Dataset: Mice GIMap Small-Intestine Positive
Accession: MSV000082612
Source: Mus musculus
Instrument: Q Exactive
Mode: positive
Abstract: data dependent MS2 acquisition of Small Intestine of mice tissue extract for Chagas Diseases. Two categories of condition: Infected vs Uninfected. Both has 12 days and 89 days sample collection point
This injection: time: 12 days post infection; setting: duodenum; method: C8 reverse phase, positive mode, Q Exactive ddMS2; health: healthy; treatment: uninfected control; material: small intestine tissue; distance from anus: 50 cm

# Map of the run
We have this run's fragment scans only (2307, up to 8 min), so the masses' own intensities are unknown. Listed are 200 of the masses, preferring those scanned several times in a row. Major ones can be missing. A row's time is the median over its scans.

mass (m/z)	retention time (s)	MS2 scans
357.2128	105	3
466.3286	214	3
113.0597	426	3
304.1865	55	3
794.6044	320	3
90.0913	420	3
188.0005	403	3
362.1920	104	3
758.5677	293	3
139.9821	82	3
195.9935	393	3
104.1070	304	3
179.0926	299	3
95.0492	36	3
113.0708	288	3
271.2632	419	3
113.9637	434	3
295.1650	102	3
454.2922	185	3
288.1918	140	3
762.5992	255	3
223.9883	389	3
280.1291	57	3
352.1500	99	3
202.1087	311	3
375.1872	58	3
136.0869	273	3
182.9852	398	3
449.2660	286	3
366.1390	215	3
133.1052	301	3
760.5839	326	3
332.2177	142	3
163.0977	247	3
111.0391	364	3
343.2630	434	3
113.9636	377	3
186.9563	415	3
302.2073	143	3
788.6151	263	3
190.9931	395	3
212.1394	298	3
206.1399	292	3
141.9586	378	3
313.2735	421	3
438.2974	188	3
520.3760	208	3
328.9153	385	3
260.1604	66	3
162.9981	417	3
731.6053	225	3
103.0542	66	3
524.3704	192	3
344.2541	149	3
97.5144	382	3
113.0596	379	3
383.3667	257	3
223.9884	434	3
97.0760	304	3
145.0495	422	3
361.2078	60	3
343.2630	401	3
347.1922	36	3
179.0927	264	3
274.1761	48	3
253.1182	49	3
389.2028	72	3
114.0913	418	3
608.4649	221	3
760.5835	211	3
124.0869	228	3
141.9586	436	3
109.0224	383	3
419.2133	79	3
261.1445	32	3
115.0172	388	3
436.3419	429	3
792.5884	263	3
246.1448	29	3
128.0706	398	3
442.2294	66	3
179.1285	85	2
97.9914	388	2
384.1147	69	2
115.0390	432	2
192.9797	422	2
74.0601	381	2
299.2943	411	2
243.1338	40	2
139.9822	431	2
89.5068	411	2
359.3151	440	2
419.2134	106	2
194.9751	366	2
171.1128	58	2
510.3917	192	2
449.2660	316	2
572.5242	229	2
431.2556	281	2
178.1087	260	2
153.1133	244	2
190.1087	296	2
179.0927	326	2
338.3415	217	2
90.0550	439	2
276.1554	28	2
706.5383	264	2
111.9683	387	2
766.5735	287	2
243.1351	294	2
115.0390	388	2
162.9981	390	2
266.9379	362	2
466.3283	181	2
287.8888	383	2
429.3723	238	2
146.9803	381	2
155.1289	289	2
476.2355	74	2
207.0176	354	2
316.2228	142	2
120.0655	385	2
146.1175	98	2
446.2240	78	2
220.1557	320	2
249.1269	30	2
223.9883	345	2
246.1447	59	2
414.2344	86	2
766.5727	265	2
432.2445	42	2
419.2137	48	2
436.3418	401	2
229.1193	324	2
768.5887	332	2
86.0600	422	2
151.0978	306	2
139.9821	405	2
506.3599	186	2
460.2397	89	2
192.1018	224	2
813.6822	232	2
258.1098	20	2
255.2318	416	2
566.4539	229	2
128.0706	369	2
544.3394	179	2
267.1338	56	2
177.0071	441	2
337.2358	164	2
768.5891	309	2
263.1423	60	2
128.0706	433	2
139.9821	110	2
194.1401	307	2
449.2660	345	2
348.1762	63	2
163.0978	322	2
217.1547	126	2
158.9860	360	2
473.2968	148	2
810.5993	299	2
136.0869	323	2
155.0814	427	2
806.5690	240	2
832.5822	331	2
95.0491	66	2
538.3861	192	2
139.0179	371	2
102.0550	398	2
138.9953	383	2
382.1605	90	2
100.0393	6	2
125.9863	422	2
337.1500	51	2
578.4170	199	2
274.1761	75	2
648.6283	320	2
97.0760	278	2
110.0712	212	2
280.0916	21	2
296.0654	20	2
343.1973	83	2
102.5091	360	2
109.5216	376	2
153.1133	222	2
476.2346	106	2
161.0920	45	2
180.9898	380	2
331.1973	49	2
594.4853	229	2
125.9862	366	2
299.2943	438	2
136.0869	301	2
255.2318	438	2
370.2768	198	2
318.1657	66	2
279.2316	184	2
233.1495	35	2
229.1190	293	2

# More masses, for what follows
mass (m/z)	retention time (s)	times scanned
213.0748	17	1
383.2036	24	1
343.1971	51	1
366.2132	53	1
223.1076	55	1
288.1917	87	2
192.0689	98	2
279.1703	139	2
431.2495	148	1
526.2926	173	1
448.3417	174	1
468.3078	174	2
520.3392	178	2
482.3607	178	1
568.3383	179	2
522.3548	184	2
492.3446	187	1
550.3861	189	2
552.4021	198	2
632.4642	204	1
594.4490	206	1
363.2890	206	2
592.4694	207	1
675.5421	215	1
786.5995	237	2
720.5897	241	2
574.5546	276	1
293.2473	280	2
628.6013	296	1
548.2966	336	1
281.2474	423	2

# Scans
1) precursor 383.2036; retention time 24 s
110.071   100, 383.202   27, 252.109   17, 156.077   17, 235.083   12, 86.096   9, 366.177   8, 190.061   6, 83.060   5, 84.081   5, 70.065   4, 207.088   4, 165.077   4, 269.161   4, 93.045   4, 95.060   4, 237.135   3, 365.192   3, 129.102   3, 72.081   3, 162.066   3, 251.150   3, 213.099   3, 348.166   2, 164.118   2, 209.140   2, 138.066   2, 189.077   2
[M+H]+ of C16H26N6O5; a weak lead is CC(C)CC(NC(=O)C(CC(N)=O)NC(=O)C(N)Cc1cnc[nH]1)C(=O)O or something close to it. (p = 0.52). Likely class: Polypeptides.
Peaks:
- 70.065 = C4H8N+
- 83.060 = C4H7N2+
- 84.081 = C5H10N+
- 86.096 = C5H12N+
- 110.071 = C5H8N3+
- 156.077 = C6H10N3O2+
- 190.061 = C9H8N3O2+
- 207.088 = C9H11N4O2+
- 235.083 = C10H11N4O3+
- 252.109 = C10H14N5O3+
- 366.177 = C16H24N5O5+
- 383.202 = C16H27N6O5+ precursor

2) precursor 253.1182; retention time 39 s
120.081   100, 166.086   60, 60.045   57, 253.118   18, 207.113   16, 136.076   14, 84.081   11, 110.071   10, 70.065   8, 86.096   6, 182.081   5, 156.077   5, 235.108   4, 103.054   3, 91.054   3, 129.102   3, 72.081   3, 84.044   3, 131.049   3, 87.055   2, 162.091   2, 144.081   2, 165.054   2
C12H16N2O4, seen as [M+H]+. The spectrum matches Ser-phe, c1ccccc1CC(NC(=O)C(N)CO)C(=O)O (MSI level 2).
Peaks:
- 60.045 = C2H6NO+
- 70.065 = C4H8N+
- 72.081 = C4H10N+
- 84.044 = C4H6NO+
- 84.081 = C5H10N+
- 86.096 = C5H12N+
- 87.055 = C3H7N2O+
- 120.081 = C8H10N+ phenylalanine immonium
- 129.102 = C6H13N2O+
- 131.049 = C9H7O+
- 136.076 = C8H10NO+
- 144.081 = C10H10N+
- 162.091 = C10H12NO+
- 166.086 = C9H12NO2+ (*NC(Cc1ccccc1)C(=O)O)
- 207.113 = C11H15N2O2+
- 235.108 = C12H15N2O3+
- 253.118 = C12H17N2O4+ precursor

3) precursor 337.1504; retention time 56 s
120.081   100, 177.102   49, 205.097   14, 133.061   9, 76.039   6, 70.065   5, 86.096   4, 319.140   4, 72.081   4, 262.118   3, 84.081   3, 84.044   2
[M+H]+ of C15H20N4O5; a weak lead is NCC(=O)NC(Cc1ccccc1)C(=O)NCC(=O)NCC(=O)O or something close to it. (p = 0.68).
Peaks:
- 70.065 = C4H8N+
- 76.039 = C2H6NO2+
- 86.096 = C5H12N+
- 120.081 = C8H10N+
- 133.061 = C4H9N2O3+
- 177.102 = C10H13N2O+
- 205.097 = C11H13N2O2+

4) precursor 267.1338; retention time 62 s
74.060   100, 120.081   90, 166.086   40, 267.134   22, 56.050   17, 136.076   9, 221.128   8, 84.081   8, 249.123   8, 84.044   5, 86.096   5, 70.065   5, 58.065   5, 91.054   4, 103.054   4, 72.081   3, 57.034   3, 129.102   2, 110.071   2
Putatively H-Thr-Phe-OH (C13H18N2O4, [M+H]+): c1ccccc1CC(NC(=O)C(N)C(C)O)C(=O)O.
Peaks:
- 56.050 = C3H6N+
- 57.034 = C3H5O+
- 58.065 = C3H8N+
- 70.065 = C4H8N+
- 72.081 = C4H10N+
- 74.060 = C3H8NO+
- 84.044 = C4H6NO+
- 84.081 = C5H10N+
- 86.096 = C5H12N+
- 91.054 = C7H7+ benzyl/tropylium
- 120.081 = C8H10N+ phenylalanine immonium
- 129.102 = C6H13N2O+
- 136.076 = C8H10NO+
- 166.086 = C9H12NO2+ (*NC(Cc1ccccc1)C(=O)O)
- 221.128 = C12H17N2O2+
- 249.123 = C13H17N2O3+
- 267.134 = C13H19N2O4+ precursor

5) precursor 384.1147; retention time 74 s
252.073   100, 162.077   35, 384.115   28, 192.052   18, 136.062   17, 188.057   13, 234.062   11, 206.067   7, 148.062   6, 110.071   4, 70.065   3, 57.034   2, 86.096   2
[M+H]+, C14H17N5O8, O=C(O)CC(Nc1ncnc2c1ncn2C1OC(CO)C(O)C1O)C(=O)O, S-N6-succinyladenosine [level 2].
Peaks:
- 136.062 = C5H6N5+ protonated adenine
- 148.062 = C6H6N5+
- 162.077 = C7H8N5+
- 188.057 = C8H6N5O+
- 192.052 = C7H6N5O2+
- 206.067 = C8H8N5O2+
- 234.062 = C9H8N5O3+
- 252.073 = C9H10N5O4+ (*n1cnc2c(NC(CC(=O)O)C(=O)O)ncnc21)
- 384.115 = C14H18N5O8+ precursor

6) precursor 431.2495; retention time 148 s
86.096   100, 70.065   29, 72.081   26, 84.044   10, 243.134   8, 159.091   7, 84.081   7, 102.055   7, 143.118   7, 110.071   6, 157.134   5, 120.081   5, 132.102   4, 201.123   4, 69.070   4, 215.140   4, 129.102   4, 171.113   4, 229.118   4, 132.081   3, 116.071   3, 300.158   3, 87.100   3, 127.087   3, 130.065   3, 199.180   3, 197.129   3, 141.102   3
[M+H]+ of C19H34N4O7; a weak lead is CCC(C)C(N)C(=O)NC(C)C(=O)NC(C(=O)NC(CCC(=O)O)C(=O)O)C(C)C or something close to it. (p = 0.51).
Peaks:
- 69.070 = C5H9+
- 70.065 = C4H8N+
- 72.081 = C4H10N+
- 84.044 = C4H6NO+
- 84.081 = C5H10N+
- 86.096 = C5H12N+
- 102.055 = C4H8NO2+
- 110.071 = C5H8N3+
- 120.081 = C8H10N+
- 132.102 = C6H14NO2+
- 143.118 = C7H15N2O+
- 157.134 = C8H17N2O+
- 159.091 = C10H11N2+
- 201.123 = C9H17N2O3+
- 215.140 = C10H19N2O3+
- 243.134 = C11H19N2O4+

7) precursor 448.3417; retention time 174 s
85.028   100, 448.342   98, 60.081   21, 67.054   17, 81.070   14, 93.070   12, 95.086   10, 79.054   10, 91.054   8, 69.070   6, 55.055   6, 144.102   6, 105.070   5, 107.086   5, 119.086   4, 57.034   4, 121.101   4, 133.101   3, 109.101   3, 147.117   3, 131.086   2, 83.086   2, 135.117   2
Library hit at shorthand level: CAR 20:4 | C27H45NO4 | [M+H]+.
Peaks:
- 55.055 = C4H7+
- 57.034 = C3H5O+
- 60.081 = C3H10N+
- 67.054 = C5H7+
- 69.070 = C5H9+
- 79.054 = C6H7+
- 81.070 = C6H9+
- 83.086 = C6H11+
- 85.028 = C4H5O2+
- 91.054 = C7H7+
- 93.070 = C7H9+
- 95.086 = C7H11+
- 105.070 = C8H9+
- 107.086 = C8H11+
- 109.101 = C8H13+
- 119.086 = C9H11+
- 121.101 = C9H13+
- 131.086 = C10H11+
- 133.101 = C10H13+
- 135.117 = C10H15+
- 144.102 = C7H14NO2+
- 147.117 = C11H15+
- 448.342 = C27H46NO4+ precursor

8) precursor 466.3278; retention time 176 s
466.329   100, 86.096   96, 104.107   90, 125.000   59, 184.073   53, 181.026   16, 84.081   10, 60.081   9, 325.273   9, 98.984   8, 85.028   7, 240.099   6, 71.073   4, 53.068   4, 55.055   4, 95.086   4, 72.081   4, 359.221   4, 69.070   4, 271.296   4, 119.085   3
Lipid LPC O-15:1 (C23H48NO6P, [M+H]+); chains and positions are not fixed. (p = 0.98).
Peaks:
- 55.055 = C4H7+
- 60.081 = C3H10N+
- 72.081 = C4H10N+
- 84.081 = C5H10N+
- 85.028 = C4H5O2+
- 86.096 = C5H12N+
- 95.086 = C7H11+
- 98.984 = H4O4P+
- 104.107 = C5H14NO+
- 125.000 = C2H6O4P+
- 181.026 = C5H10O5P+
- 184.073 = C5H15NO4P+
- 240.099 = C8H19NO5P+
- 325.273 = C20H37O3+
- 466.329 = C23H49NO6P+ precursor

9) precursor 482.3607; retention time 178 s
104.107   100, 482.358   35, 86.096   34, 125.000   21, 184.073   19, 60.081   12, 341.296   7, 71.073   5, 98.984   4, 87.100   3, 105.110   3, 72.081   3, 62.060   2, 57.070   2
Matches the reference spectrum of LPC O-16:0: C24H52NO6P, ion [M+H]+.
Peaks:
- 57.070 = C4H9+
- 60.081 = C3H10N+
- 86.096 = C5H12N+
- 104.107 = C5H14NO+
- 125.000 = C2H6O4P+
- 184.073 = C5H15NO4P+
- 482.358 = C24H53NO6P+ precursor

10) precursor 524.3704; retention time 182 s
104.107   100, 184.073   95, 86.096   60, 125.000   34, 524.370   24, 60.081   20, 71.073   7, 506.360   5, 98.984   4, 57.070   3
Level 3: LPC 18:0 | C26H54NO7P | [M+H]+. Branching and the place of the chain on the backbone are not determined.
Peaks:
- 60.081 = C3H10N+
- 86.096 = C5H12N+
- 98.984 = H4O4P+
- 104.107 = C5H14NO+
- 125.000 = C2H6O4P+
- 184.073 = C5H15NO4P+
- 506.360 = C26H53NO6P+
- 524.370 = C26H55NO7P+ precursor

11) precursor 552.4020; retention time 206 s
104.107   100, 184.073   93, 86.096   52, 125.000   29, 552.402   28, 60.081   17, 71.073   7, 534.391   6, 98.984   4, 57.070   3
Fragments are those of a lysophosphatidylcholine. Mass fits LPC 20:0, C28H58NO7P, as [M+H]+.
Peaks:
- 60.081 = C3H10N+
- 86.096 = C5H12N+
- 98.984 = H4O4P+
- 104.107 = C5H14NO+
- 125.000 = C2H6O4P+
- 184.073 = C5H15NO4P+
- 534.391 = C28H57NO6P+
- 552.402 = C28H59NO7P+ precursor

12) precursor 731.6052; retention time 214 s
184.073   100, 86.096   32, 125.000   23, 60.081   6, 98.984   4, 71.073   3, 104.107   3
Lipid: SM 36:1;O2 (C41H83N2O6P, [M+H]+).
Peaks:
- 60.081 = C3H10N+
- 86.096 = C5H12N+
- 125.000 = C2H6O4P+
- 184.073 = C5H15NO4P+

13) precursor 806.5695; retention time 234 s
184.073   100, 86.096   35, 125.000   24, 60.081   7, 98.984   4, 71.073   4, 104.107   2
Level 3: PC 38:6 | C46H80NO8P | [M+H]+.
Peaks:
- 60.081 = C3H10N+
- 86.096 = C5H12N+
- 98.984 = H4O4P+
- 125.000 = C2H6O4P+
- 184.073 = C5H15NO4P+

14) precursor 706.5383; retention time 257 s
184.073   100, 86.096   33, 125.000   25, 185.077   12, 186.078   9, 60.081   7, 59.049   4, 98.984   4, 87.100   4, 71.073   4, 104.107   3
[M+H]+ of PC 30:0, C38H76NO8P (rule-based lipid annotation).
Peaks:
- 59.049 = C3H7O+
- 60.081 = C3H10N+
- 86.096 = C5H12N+
- 98.984 = H4O4P+
- 125.000 = C2H6O4P+
- 184.073 = C5H15NO4P+

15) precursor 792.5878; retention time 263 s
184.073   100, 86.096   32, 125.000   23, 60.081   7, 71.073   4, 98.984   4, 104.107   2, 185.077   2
Level 3: PC O-38:6 | C46H82NO7P | [M+H]+.
Peaks:
- 60.081 = C3H10N+
- 86.096 = C5H12N+
- 98.984 = H4O4P+
- 125.000 = C2H6O4P+
- 184.073 = C5H15NO4P+

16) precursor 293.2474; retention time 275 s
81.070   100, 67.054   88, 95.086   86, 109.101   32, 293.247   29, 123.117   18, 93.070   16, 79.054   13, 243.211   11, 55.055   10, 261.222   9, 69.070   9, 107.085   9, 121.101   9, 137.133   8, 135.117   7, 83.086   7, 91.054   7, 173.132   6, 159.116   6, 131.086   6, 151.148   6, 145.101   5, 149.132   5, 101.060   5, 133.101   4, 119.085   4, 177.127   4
Tentatively the lipid FA 18:3 methyl ester (C19H32O2, [M+H]+). (p = 0.84).
Peaks:
- 55.055 = C4H7+
- 67.054 = C5H7+
- 69.070 = C5H9+
- 79.054 = C6H7+
- 81.070 = C6H9+
- 83.086 = C6H11+
- 91.054 = C7H7+
- 93.070 = C7H9+
- 95.086 = C7H11+
- 101.060 = C5H9O2+
- 107.085 = C8H11+
- 109.101 = C8H13+
- 119.085 = C9H11+
- 121.101 = C9H13+
- 123.117 = C9H15+
- 131.086 = C10H11+
- 133.101 = C10H13+
- 135.117 = C10H15+
- 137.133 = C10H17+
- 145.101 = C11H13+
- 149.132 = C11H17+
- 151.148 = C11H19+
- 159.116 = C12H15+
- 177.127 = C12H17O+
- 243.211 = C18H27+
- 261.222 = C18H29O+
- 293.247 = C19H33O2+ precursor

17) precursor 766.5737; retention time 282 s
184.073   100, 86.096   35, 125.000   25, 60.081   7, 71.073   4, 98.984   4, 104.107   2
[M+H]+ of PC O-36:5, C44H80NO7P (rule-based lipid annotation). Only the total of carbons and double bonds is known.
Peaks:
- 60.081 = C3H10N+
- 86.096 = C5H12N+
- 98.984 = H4O4P+
- 125.000 = C2H6O4P+
- 184.073 = C5H15NO4P+

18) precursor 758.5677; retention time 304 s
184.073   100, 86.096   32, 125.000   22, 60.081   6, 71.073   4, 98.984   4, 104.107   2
Lipid: PC 34:2 (C42H80NO8P, [M+H]+).
Peaks:
- 60.081 = C3H10N+
- 86.096 = C5H12N+
- 125.000 = C2H6O4P+
- 184.073 = C5H15NO4P+

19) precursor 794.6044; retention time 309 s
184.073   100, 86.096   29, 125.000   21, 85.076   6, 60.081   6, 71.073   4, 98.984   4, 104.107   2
Lipid: PC O-38:5 (C46H84NO7P, [M+H]+).
Peaks:
- 60.081 = C3H10N+
- 86.096 = C5H12N+
- 125.000 = C2H6O4P+
- 184.073 = C5H15NO4P+

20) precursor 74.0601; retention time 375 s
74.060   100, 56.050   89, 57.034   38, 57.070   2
[M+H]+ of C3H7NO; best candidate, uncertain: Aminoacetone, CC(=O)CN. (p = 0.52).
Possible structures for C3H7NO [M+H]+ (probability):
- Aminoacetone, CC(=O)CN: 0.52
- something else: 0.48
Peaks:
- 56.050 = C3H6N+
- 57.034 = C3H5O+
- 74.060 = C3H8NO+ precursor

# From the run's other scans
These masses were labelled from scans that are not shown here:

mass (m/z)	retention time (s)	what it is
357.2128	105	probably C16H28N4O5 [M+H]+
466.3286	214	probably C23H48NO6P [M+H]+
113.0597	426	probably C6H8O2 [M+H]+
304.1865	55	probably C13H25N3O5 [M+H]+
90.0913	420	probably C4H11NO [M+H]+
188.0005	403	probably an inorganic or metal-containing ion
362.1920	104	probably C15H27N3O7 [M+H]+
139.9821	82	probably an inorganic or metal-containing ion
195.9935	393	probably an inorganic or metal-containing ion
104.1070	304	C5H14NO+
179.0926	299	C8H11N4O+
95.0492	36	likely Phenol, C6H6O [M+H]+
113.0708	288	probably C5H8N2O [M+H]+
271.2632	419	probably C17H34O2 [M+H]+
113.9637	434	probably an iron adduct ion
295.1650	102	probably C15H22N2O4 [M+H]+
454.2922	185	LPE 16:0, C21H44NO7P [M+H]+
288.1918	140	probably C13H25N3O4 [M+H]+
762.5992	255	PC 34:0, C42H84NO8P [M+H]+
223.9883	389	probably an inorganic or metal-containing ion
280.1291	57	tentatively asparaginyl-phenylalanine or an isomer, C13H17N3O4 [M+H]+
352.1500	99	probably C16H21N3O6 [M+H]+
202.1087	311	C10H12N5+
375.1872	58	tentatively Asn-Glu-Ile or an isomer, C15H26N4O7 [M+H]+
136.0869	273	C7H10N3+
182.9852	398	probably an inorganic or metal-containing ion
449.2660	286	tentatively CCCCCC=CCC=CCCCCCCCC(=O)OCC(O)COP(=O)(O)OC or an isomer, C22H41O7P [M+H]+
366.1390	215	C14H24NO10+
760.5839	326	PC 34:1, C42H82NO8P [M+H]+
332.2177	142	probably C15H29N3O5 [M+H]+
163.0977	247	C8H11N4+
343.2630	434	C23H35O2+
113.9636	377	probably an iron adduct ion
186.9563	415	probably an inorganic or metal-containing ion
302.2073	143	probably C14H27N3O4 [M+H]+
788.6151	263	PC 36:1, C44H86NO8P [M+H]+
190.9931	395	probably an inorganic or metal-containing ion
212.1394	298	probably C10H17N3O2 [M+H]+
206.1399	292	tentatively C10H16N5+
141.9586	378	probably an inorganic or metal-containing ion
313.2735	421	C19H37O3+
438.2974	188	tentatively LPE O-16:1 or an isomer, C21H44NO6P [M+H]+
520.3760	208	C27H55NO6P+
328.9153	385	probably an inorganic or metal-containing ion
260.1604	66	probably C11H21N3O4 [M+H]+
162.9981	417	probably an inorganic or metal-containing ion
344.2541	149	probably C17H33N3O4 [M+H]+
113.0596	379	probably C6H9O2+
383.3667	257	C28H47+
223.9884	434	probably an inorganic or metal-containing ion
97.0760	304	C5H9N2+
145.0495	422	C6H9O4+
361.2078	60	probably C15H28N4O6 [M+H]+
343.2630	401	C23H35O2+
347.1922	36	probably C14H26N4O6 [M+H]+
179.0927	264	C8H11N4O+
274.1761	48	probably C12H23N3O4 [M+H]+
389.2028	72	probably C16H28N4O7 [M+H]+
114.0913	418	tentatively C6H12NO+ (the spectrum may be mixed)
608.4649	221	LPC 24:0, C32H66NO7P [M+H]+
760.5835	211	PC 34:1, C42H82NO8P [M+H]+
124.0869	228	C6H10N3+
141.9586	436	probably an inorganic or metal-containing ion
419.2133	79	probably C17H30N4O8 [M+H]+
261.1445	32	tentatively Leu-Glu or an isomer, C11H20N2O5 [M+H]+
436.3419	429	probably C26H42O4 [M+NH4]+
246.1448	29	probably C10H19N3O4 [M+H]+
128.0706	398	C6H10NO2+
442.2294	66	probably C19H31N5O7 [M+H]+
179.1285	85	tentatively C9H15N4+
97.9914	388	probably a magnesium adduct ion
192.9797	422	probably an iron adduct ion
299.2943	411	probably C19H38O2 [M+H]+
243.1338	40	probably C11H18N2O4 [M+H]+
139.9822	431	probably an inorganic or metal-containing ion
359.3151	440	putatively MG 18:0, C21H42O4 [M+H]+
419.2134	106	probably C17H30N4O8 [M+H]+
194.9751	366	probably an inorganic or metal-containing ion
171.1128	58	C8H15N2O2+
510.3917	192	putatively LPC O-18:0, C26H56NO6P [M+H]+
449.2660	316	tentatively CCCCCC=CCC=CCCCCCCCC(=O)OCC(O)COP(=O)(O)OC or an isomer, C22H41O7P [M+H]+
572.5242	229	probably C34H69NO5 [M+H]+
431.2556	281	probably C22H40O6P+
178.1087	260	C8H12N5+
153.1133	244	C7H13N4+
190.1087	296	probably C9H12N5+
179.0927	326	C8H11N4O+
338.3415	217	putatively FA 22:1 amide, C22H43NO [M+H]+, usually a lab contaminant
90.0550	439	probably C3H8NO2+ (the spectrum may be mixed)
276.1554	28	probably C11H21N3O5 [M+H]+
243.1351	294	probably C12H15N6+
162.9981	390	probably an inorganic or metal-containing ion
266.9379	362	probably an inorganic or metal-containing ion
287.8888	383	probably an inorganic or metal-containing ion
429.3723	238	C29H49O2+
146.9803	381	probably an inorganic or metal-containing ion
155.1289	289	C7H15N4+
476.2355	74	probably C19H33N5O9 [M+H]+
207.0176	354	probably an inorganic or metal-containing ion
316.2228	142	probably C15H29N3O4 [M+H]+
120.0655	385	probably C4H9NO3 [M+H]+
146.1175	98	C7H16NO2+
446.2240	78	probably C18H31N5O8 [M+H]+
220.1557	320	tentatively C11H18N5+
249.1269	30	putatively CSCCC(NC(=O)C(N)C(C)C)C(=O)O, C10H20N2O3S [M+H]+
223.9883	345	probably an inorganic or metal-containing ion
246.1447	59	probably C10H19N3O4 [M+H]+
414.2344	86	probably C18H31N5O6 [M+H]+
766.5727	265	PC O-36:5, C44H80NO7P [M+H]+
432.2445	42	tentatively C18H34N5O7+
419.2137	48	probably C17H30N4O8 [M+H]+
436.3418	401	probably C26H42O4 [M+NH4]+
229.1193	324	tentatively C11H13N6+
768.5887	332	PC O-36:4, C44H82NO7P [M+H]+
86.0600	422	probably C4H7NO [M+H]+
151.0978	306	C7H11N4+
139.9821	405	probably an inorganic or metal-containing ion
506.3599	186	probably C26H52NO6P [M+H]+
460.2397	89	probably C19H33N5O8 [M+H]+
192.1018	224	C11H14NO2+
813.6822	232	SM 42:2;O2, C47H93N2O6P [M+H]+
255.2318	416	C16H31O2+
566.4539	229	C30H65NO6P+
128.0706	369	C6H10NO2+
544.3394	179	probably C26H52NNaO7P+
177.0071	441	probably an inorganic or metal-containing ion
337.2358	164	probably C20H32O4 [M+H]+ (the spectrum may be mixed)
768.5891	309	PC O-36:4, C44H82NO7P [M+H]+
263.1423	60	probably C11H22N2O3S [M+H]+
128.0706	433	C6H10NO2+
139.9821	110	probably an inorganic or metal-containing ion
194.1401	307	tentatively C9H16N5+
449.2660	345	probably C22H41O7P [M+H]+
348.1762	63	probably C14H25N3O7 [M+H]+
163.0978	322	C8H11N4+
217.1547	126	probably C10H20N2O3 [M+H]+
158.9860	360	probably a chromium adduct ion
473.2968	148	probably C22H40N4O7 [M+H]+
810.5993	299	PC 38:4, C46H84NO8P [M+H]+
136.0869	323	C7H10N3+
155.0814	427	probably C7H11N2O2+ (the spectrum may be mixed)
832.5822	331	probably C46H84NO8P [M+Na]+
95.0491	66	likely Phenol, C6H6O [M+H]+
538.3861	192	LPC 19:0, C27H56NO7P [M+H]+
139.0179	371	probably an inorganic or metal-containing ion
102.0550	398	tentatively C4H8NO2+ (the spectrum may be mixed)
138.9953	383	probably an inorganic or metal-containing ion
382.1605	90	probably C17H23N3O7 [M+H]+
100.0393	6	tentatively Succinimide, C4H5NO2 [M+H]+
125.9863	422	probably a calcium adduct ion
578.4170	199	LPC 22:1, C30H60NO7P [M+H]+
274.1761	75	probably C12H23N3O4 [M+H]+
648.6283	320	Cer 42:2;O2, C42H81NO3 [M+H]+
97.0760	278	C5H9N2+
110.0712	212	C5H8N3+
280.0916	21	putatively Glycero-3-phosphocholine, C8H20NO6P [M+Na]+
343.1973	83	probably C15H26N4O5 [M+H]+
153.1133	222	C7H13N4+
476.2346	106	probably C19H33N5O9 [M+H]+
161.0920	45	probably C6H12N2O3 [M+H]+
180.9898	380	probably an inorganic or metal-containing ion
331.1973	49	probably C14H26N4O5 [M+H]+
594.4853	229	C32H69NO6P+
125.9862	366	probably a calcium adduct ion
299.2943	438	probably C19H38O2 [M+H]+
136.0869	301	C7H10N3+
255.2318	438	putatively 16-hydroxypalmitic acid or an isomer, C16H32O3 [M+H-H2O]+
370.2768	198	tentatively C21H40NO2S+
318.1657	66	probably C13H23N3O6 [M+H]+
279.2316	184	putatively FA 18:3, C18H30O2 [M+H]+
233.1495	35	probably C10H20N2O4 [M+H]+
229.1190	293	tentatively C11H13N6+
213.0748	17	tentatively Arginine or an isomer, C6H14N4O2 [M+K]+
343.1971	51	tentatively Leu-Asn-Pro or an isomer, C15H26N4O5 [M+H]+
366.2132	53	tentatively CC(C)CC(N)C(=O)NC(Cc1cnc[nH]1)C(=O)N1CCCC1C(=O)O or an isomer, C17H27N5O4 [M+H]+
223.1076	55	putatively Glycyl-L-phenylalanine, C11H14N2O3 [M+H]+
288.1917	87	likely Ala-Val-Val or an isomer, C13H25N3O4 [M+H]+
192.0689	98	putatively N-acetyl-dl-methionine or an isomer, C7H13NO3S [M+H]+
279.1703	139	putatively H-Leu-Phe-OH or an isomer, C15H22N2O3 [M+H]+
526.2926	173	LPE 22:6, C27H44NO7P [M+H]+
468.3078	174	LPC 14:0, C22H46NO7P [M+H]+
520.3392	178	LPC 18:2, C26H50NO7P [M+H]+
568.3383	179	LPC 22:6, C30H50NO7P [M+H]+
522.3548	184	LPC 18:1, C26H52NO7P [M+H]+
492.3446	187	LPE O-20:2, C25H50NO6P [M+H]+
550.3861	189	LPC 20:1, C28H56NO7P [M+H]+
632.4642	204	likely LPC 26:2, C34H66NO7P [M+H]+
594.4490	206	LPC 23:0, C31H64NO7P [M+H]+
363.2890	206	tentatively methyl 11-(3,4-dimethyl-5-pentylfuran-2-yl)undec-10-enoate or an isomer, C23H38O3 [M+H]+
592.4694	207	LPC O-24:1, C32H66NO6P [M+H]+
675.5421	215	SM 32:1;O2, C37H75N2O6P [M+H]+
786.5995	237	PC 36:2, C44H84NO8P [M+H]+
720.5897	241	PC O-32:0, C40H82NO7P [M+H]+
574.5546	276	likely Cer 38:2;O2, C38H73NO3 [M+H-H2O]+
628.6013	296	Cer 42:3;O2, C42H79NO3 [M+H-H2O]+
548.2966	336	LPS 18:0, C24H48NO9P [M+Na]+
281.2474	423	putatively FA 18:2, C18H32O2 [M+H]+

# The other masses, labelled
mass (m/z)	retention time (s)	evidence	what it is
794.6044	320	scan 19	PC O-38:5, C46H84NO7P [M+H]+
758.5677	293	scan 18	PC 34:2, C42H80NO8P [M+H]+
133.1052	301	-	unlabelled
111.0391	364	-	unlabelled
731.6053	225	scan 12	SM 36:1;O2, C41H83N2O6P [M+H]+
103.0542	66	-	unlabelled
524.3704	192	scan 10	LPC 18:0, C26H54NO7P [M+H]+
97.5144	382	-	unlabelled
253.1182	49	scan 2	putatively Ser-phe, C12H16N2O4 [M+H]+
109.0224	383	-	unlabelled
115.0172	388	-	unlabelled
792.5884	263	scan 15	PC O-38:6, C46H82NO7P [M+H]+
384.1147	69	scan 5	putatively S-N6-succinyladenosine, C14H17N5O8 [M+H]+
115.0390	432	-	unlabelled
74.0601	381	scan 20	tentatively Aminoacetone, C3H7NO [M+H]+
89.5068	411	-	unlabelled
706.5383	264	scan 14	PC 30:0, C38H76NO8P [M+H]+
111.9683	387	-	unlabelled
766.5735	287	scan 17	PC O-36:5, C44H80NO7P [M+H]+
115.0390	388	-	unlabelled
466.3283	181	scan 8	LPC O-15:1, C23H48NO6P [M+H]+
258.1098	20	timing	probably [M+H]+ of the molecule that gives 280.0916 (putatively Glycero-3-phosphocholine)
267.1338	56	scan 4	putatively H-Thr-Phe-OH, C13H18N2O4 [M+H]+
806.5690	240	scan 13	PC 38:6, C46H80NO8P [M+H]+
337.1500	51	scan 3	tentatively NCC(=O)NC(Cc1ccccc1)C(=O)NCC(=O)NCC(=O)O or an isomer, C15H20N4O5 [M+H]+
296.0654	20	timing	probably [M+K]+ of the molecule that gives 280.0916 (putatively Glycero-3-phosphocholine)
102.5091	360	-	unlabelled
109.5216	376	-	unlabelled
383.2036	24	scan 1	tentatively CC(C)CC(NC(=O)C(CC(N)=O)NC(=O)C(N)Cc1cnc[nH]1)C(=O)O or an isomer, C16H26N6O5 [M+H]+
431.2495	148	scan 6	tentatively CCC(C)C(N)C(=O)NC(C)C(=O)NC(C(=O)NC(CCC(=O)O)C(=O)O)C(C)C or an isomer, C19H34N4O7 [M+H]+
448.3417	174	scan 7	putatively CAR 20:4, C27H45NO4 [M+H]+
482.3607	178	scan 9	putatively LPC O-16:0, C24H52NO6P [M+H]+
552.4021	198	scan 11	LPC 20:0, C28H58NO7P [M+H]+
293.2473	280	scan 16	tentatively FA 18:3 methyl ester, C19H32O2 [M+H]+

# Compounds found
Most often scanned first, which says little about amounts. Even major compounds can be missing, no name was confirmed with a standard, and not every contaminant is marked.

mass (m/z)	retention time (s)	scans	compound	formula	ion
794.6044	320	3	PC O-38:5	C46H84NO7P	[M+H]+
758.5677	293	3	PC 34:2	C42H80NO8P	[M+H]+
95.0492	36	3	likely Phenol	C6H6O	[M+H]+
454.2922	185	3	LPE 16:0	C21H44NO7P	[M+H]+
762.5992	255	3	PC 34:0	C42H84NO8P	[M+H]+
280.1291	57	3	tentatively asparaginyl-phenylalanine or an isomer	C13H17N3O4	[M+H]+
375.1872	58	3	tentatively Asn-Glu-Ile or an isomer	C15H26N4O7	[M+H]+
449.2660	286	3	tentatively CCCCCC=CCC=CCCCCCCCC(=O)OCC(O)COP(=O)(O)OC or an isomer	C22H41O7P	[M+H]+
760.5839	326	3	PC 34:1	C42H82NO8P	[M+H]+
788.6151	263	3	PC 36:1	C44H86NO8P	[M+H]+
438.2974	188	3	tentatively LPE O-16:1 or an isomer	C21H44NO6P	[M+H]+
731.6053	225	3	SM 36:1;O2	C41H83N2O6P	[M+H]+
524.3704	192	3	LPC 18:0	C26H54NO7P	[M+H]+
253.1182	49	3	putatively Ser-phe	C12H16N2O4	[M+H]+
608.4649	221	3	LPC 24:0	C32H66NO7P	[M+H]+
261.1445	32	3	tentatively Leu-Glu or an isomer	C11H20N2O5	[M+H]+
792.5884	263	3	PC O-38:6	C46H82NO7P	[M+H]+
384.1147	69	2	putatively S-N6-succinyladenosine	C14H17N5O8	[M+H]+
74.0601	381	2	tentatively Aminoacetone	C3H7NO	[M+H]+
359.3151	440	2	putatively MG 18:0	C21H42O4	[M+H]+
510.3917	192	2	putatively LPC O-18:0	C26H56NO6P	[M+H]+
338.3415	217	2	putatively FA 22:1 amide, usually a lab contaminant	C22H43NO	[M+H]+
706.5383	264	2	PC 30:0	C38H76NO8P	[M+H]+
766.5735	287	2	PC O-36:5	C44H80NO7P	[M+H]+
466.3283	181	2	LPC O-15:1	C23H48NO6P	[M+H]+
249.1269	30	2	putatively CSCCC(NC(=O)C(N)C(C)C)C(=O)O	C10H20N2O3S	[M+H]+
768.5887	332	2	PC O-36:4	C44H82NO7P	[M+H]+
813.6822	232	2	SM 42:2;O2	C47H93N2O6P	[M+H]+
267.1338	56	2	putatively H-Thr-Phe-OH	C13H18N2O4	[M+H]+
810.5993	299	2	PC 38:4	C46H84NO8P	[M+H]+
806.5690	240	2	PC 38:6	C46H80NO8P	[M+H]+
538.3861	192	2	LPC 19:0	C27H56NO7P	[M+H]+
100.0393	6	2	tentatively Succinimide	C4H5NO2	[M+H]+
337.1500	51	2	tentatively NCC(=O)NC(Cc1ccccc1)C(=O)NCC(=O)NCC(=O)O or an isomer	C15H20N4O5	[M+H]+
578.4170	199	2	LPC 22:1	C30H60NO7P	[M+H]+
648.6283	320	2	Cer 42:2;O2	C42H81NO3	[M+H]+
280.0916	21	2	putatively Glycero-3-phosphocholine	C8H20NO6P	[M+Na]+
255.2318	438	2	putatively 16-hydroxypalmitic acid or an isomer	C16H32O3	[M+H-H2O]+
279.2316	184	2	putatively FA 18:3	C18H30O2	[M+H]+
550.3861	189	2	LPC 20:1	C28H56NO7P	[M+H]+
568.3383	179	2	LPC 22:6	C30H50NO7P	[M+H]+
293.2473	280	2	tentatively FA 18:3 methyl ester	C19H32O2	[M+H]+
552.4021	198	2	LPC 20:0	C28H58NO7P	[M+H]+
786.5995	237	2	PC 36:2	C44H84NO8P	[M+H]+
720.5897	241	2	PC O-32:0	C40H82NO7P	[M+H]+
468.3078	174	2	LPC 14:0	C22H46NO7P	[M+H]+
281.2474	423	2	putatively FA 18:2	C18H32O2	[M+H]+
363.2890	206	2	tentatively methyl 11-(3,4-dimethyl-5-pentylfuran-2-yl)undec-10-enoate or an isomer	C23H38O3	[M+H]+
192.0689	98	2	putatively N-acetyl-dl-methionine or an isomer	C7H13NO3S	[M+H]+
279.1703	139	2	putatively H-Leu-Phe-OH or an isomer	C15H22N2O3	[M+H]+
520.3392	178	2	LPC 18:2	C26H50NO7P	[M+H]+
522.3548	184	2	LPC 18:1	C26H52NO7P	[M+H]+
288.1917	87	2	likely Ala-Val-Val or an isomer	C13H25N3O4	[M+H]+
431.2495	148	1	tentatively CCC(C)C(N)C(=O)NC(C)C(=O)NC(C(=O)NC(CCC(=O)O)C(=O)O)C(C)C or an isomer	C19H34N4O7	[M+H]+
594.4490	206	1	LPC 23:0	C31H64NO7P	[M+H]+
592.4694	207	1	LPC O-24:1	C32H66NO6P	[M+H]+
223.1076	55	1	putatively Glycyl-L-phenylalanine	C11H14N2O3	[M+H]+
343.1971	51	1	tentatively Leu-Asn-Pro or an isomer	C15H26N4O5	[M+H]+
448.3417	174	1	putatively CAR 20:4	C27H45NO4	[M+H]+
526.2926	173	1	LPE 22:6	C27H44NO7P	[M+H]+
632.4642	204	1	likely LPC 26:2	C34H66NO7P	[M+H]+
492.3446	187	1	LPE O-20:2	C25H50NO6P	[M+H]+
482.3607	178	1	putatively LPC O-16:0	C24H52NO6P	[M+H]+
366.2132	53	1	tentatively CC(C)CC(N)C(=O)NC(Cc1cnc[nH]1)C(=O)N1CCCC1C(=O)O or an isomer	C17H27N5O4	[M+H]+
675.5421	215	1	SM 32:1;O2	C37H75N2O6P	[M+H]+
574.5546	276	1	likely Cer 38:2;O2	C38H73NO3	[M+H-H2O]+
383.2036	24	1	tentatively CC(C)CC(NC(=O)C(CC(N)=O)NC(=O)C(N)Cc1cnc[nH]1)C(=O)O or an isomer	C16H26N6O5	[M+H]+
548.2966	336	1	LPS 18:0	C24H48NO9P	[M+Na]+
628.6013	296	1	Cer 42:3;O2	C42H79NO3	[M+H-H2O]+
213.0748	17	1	tentatively Arginine or an isomer	C6H14N4O2	[M+K]+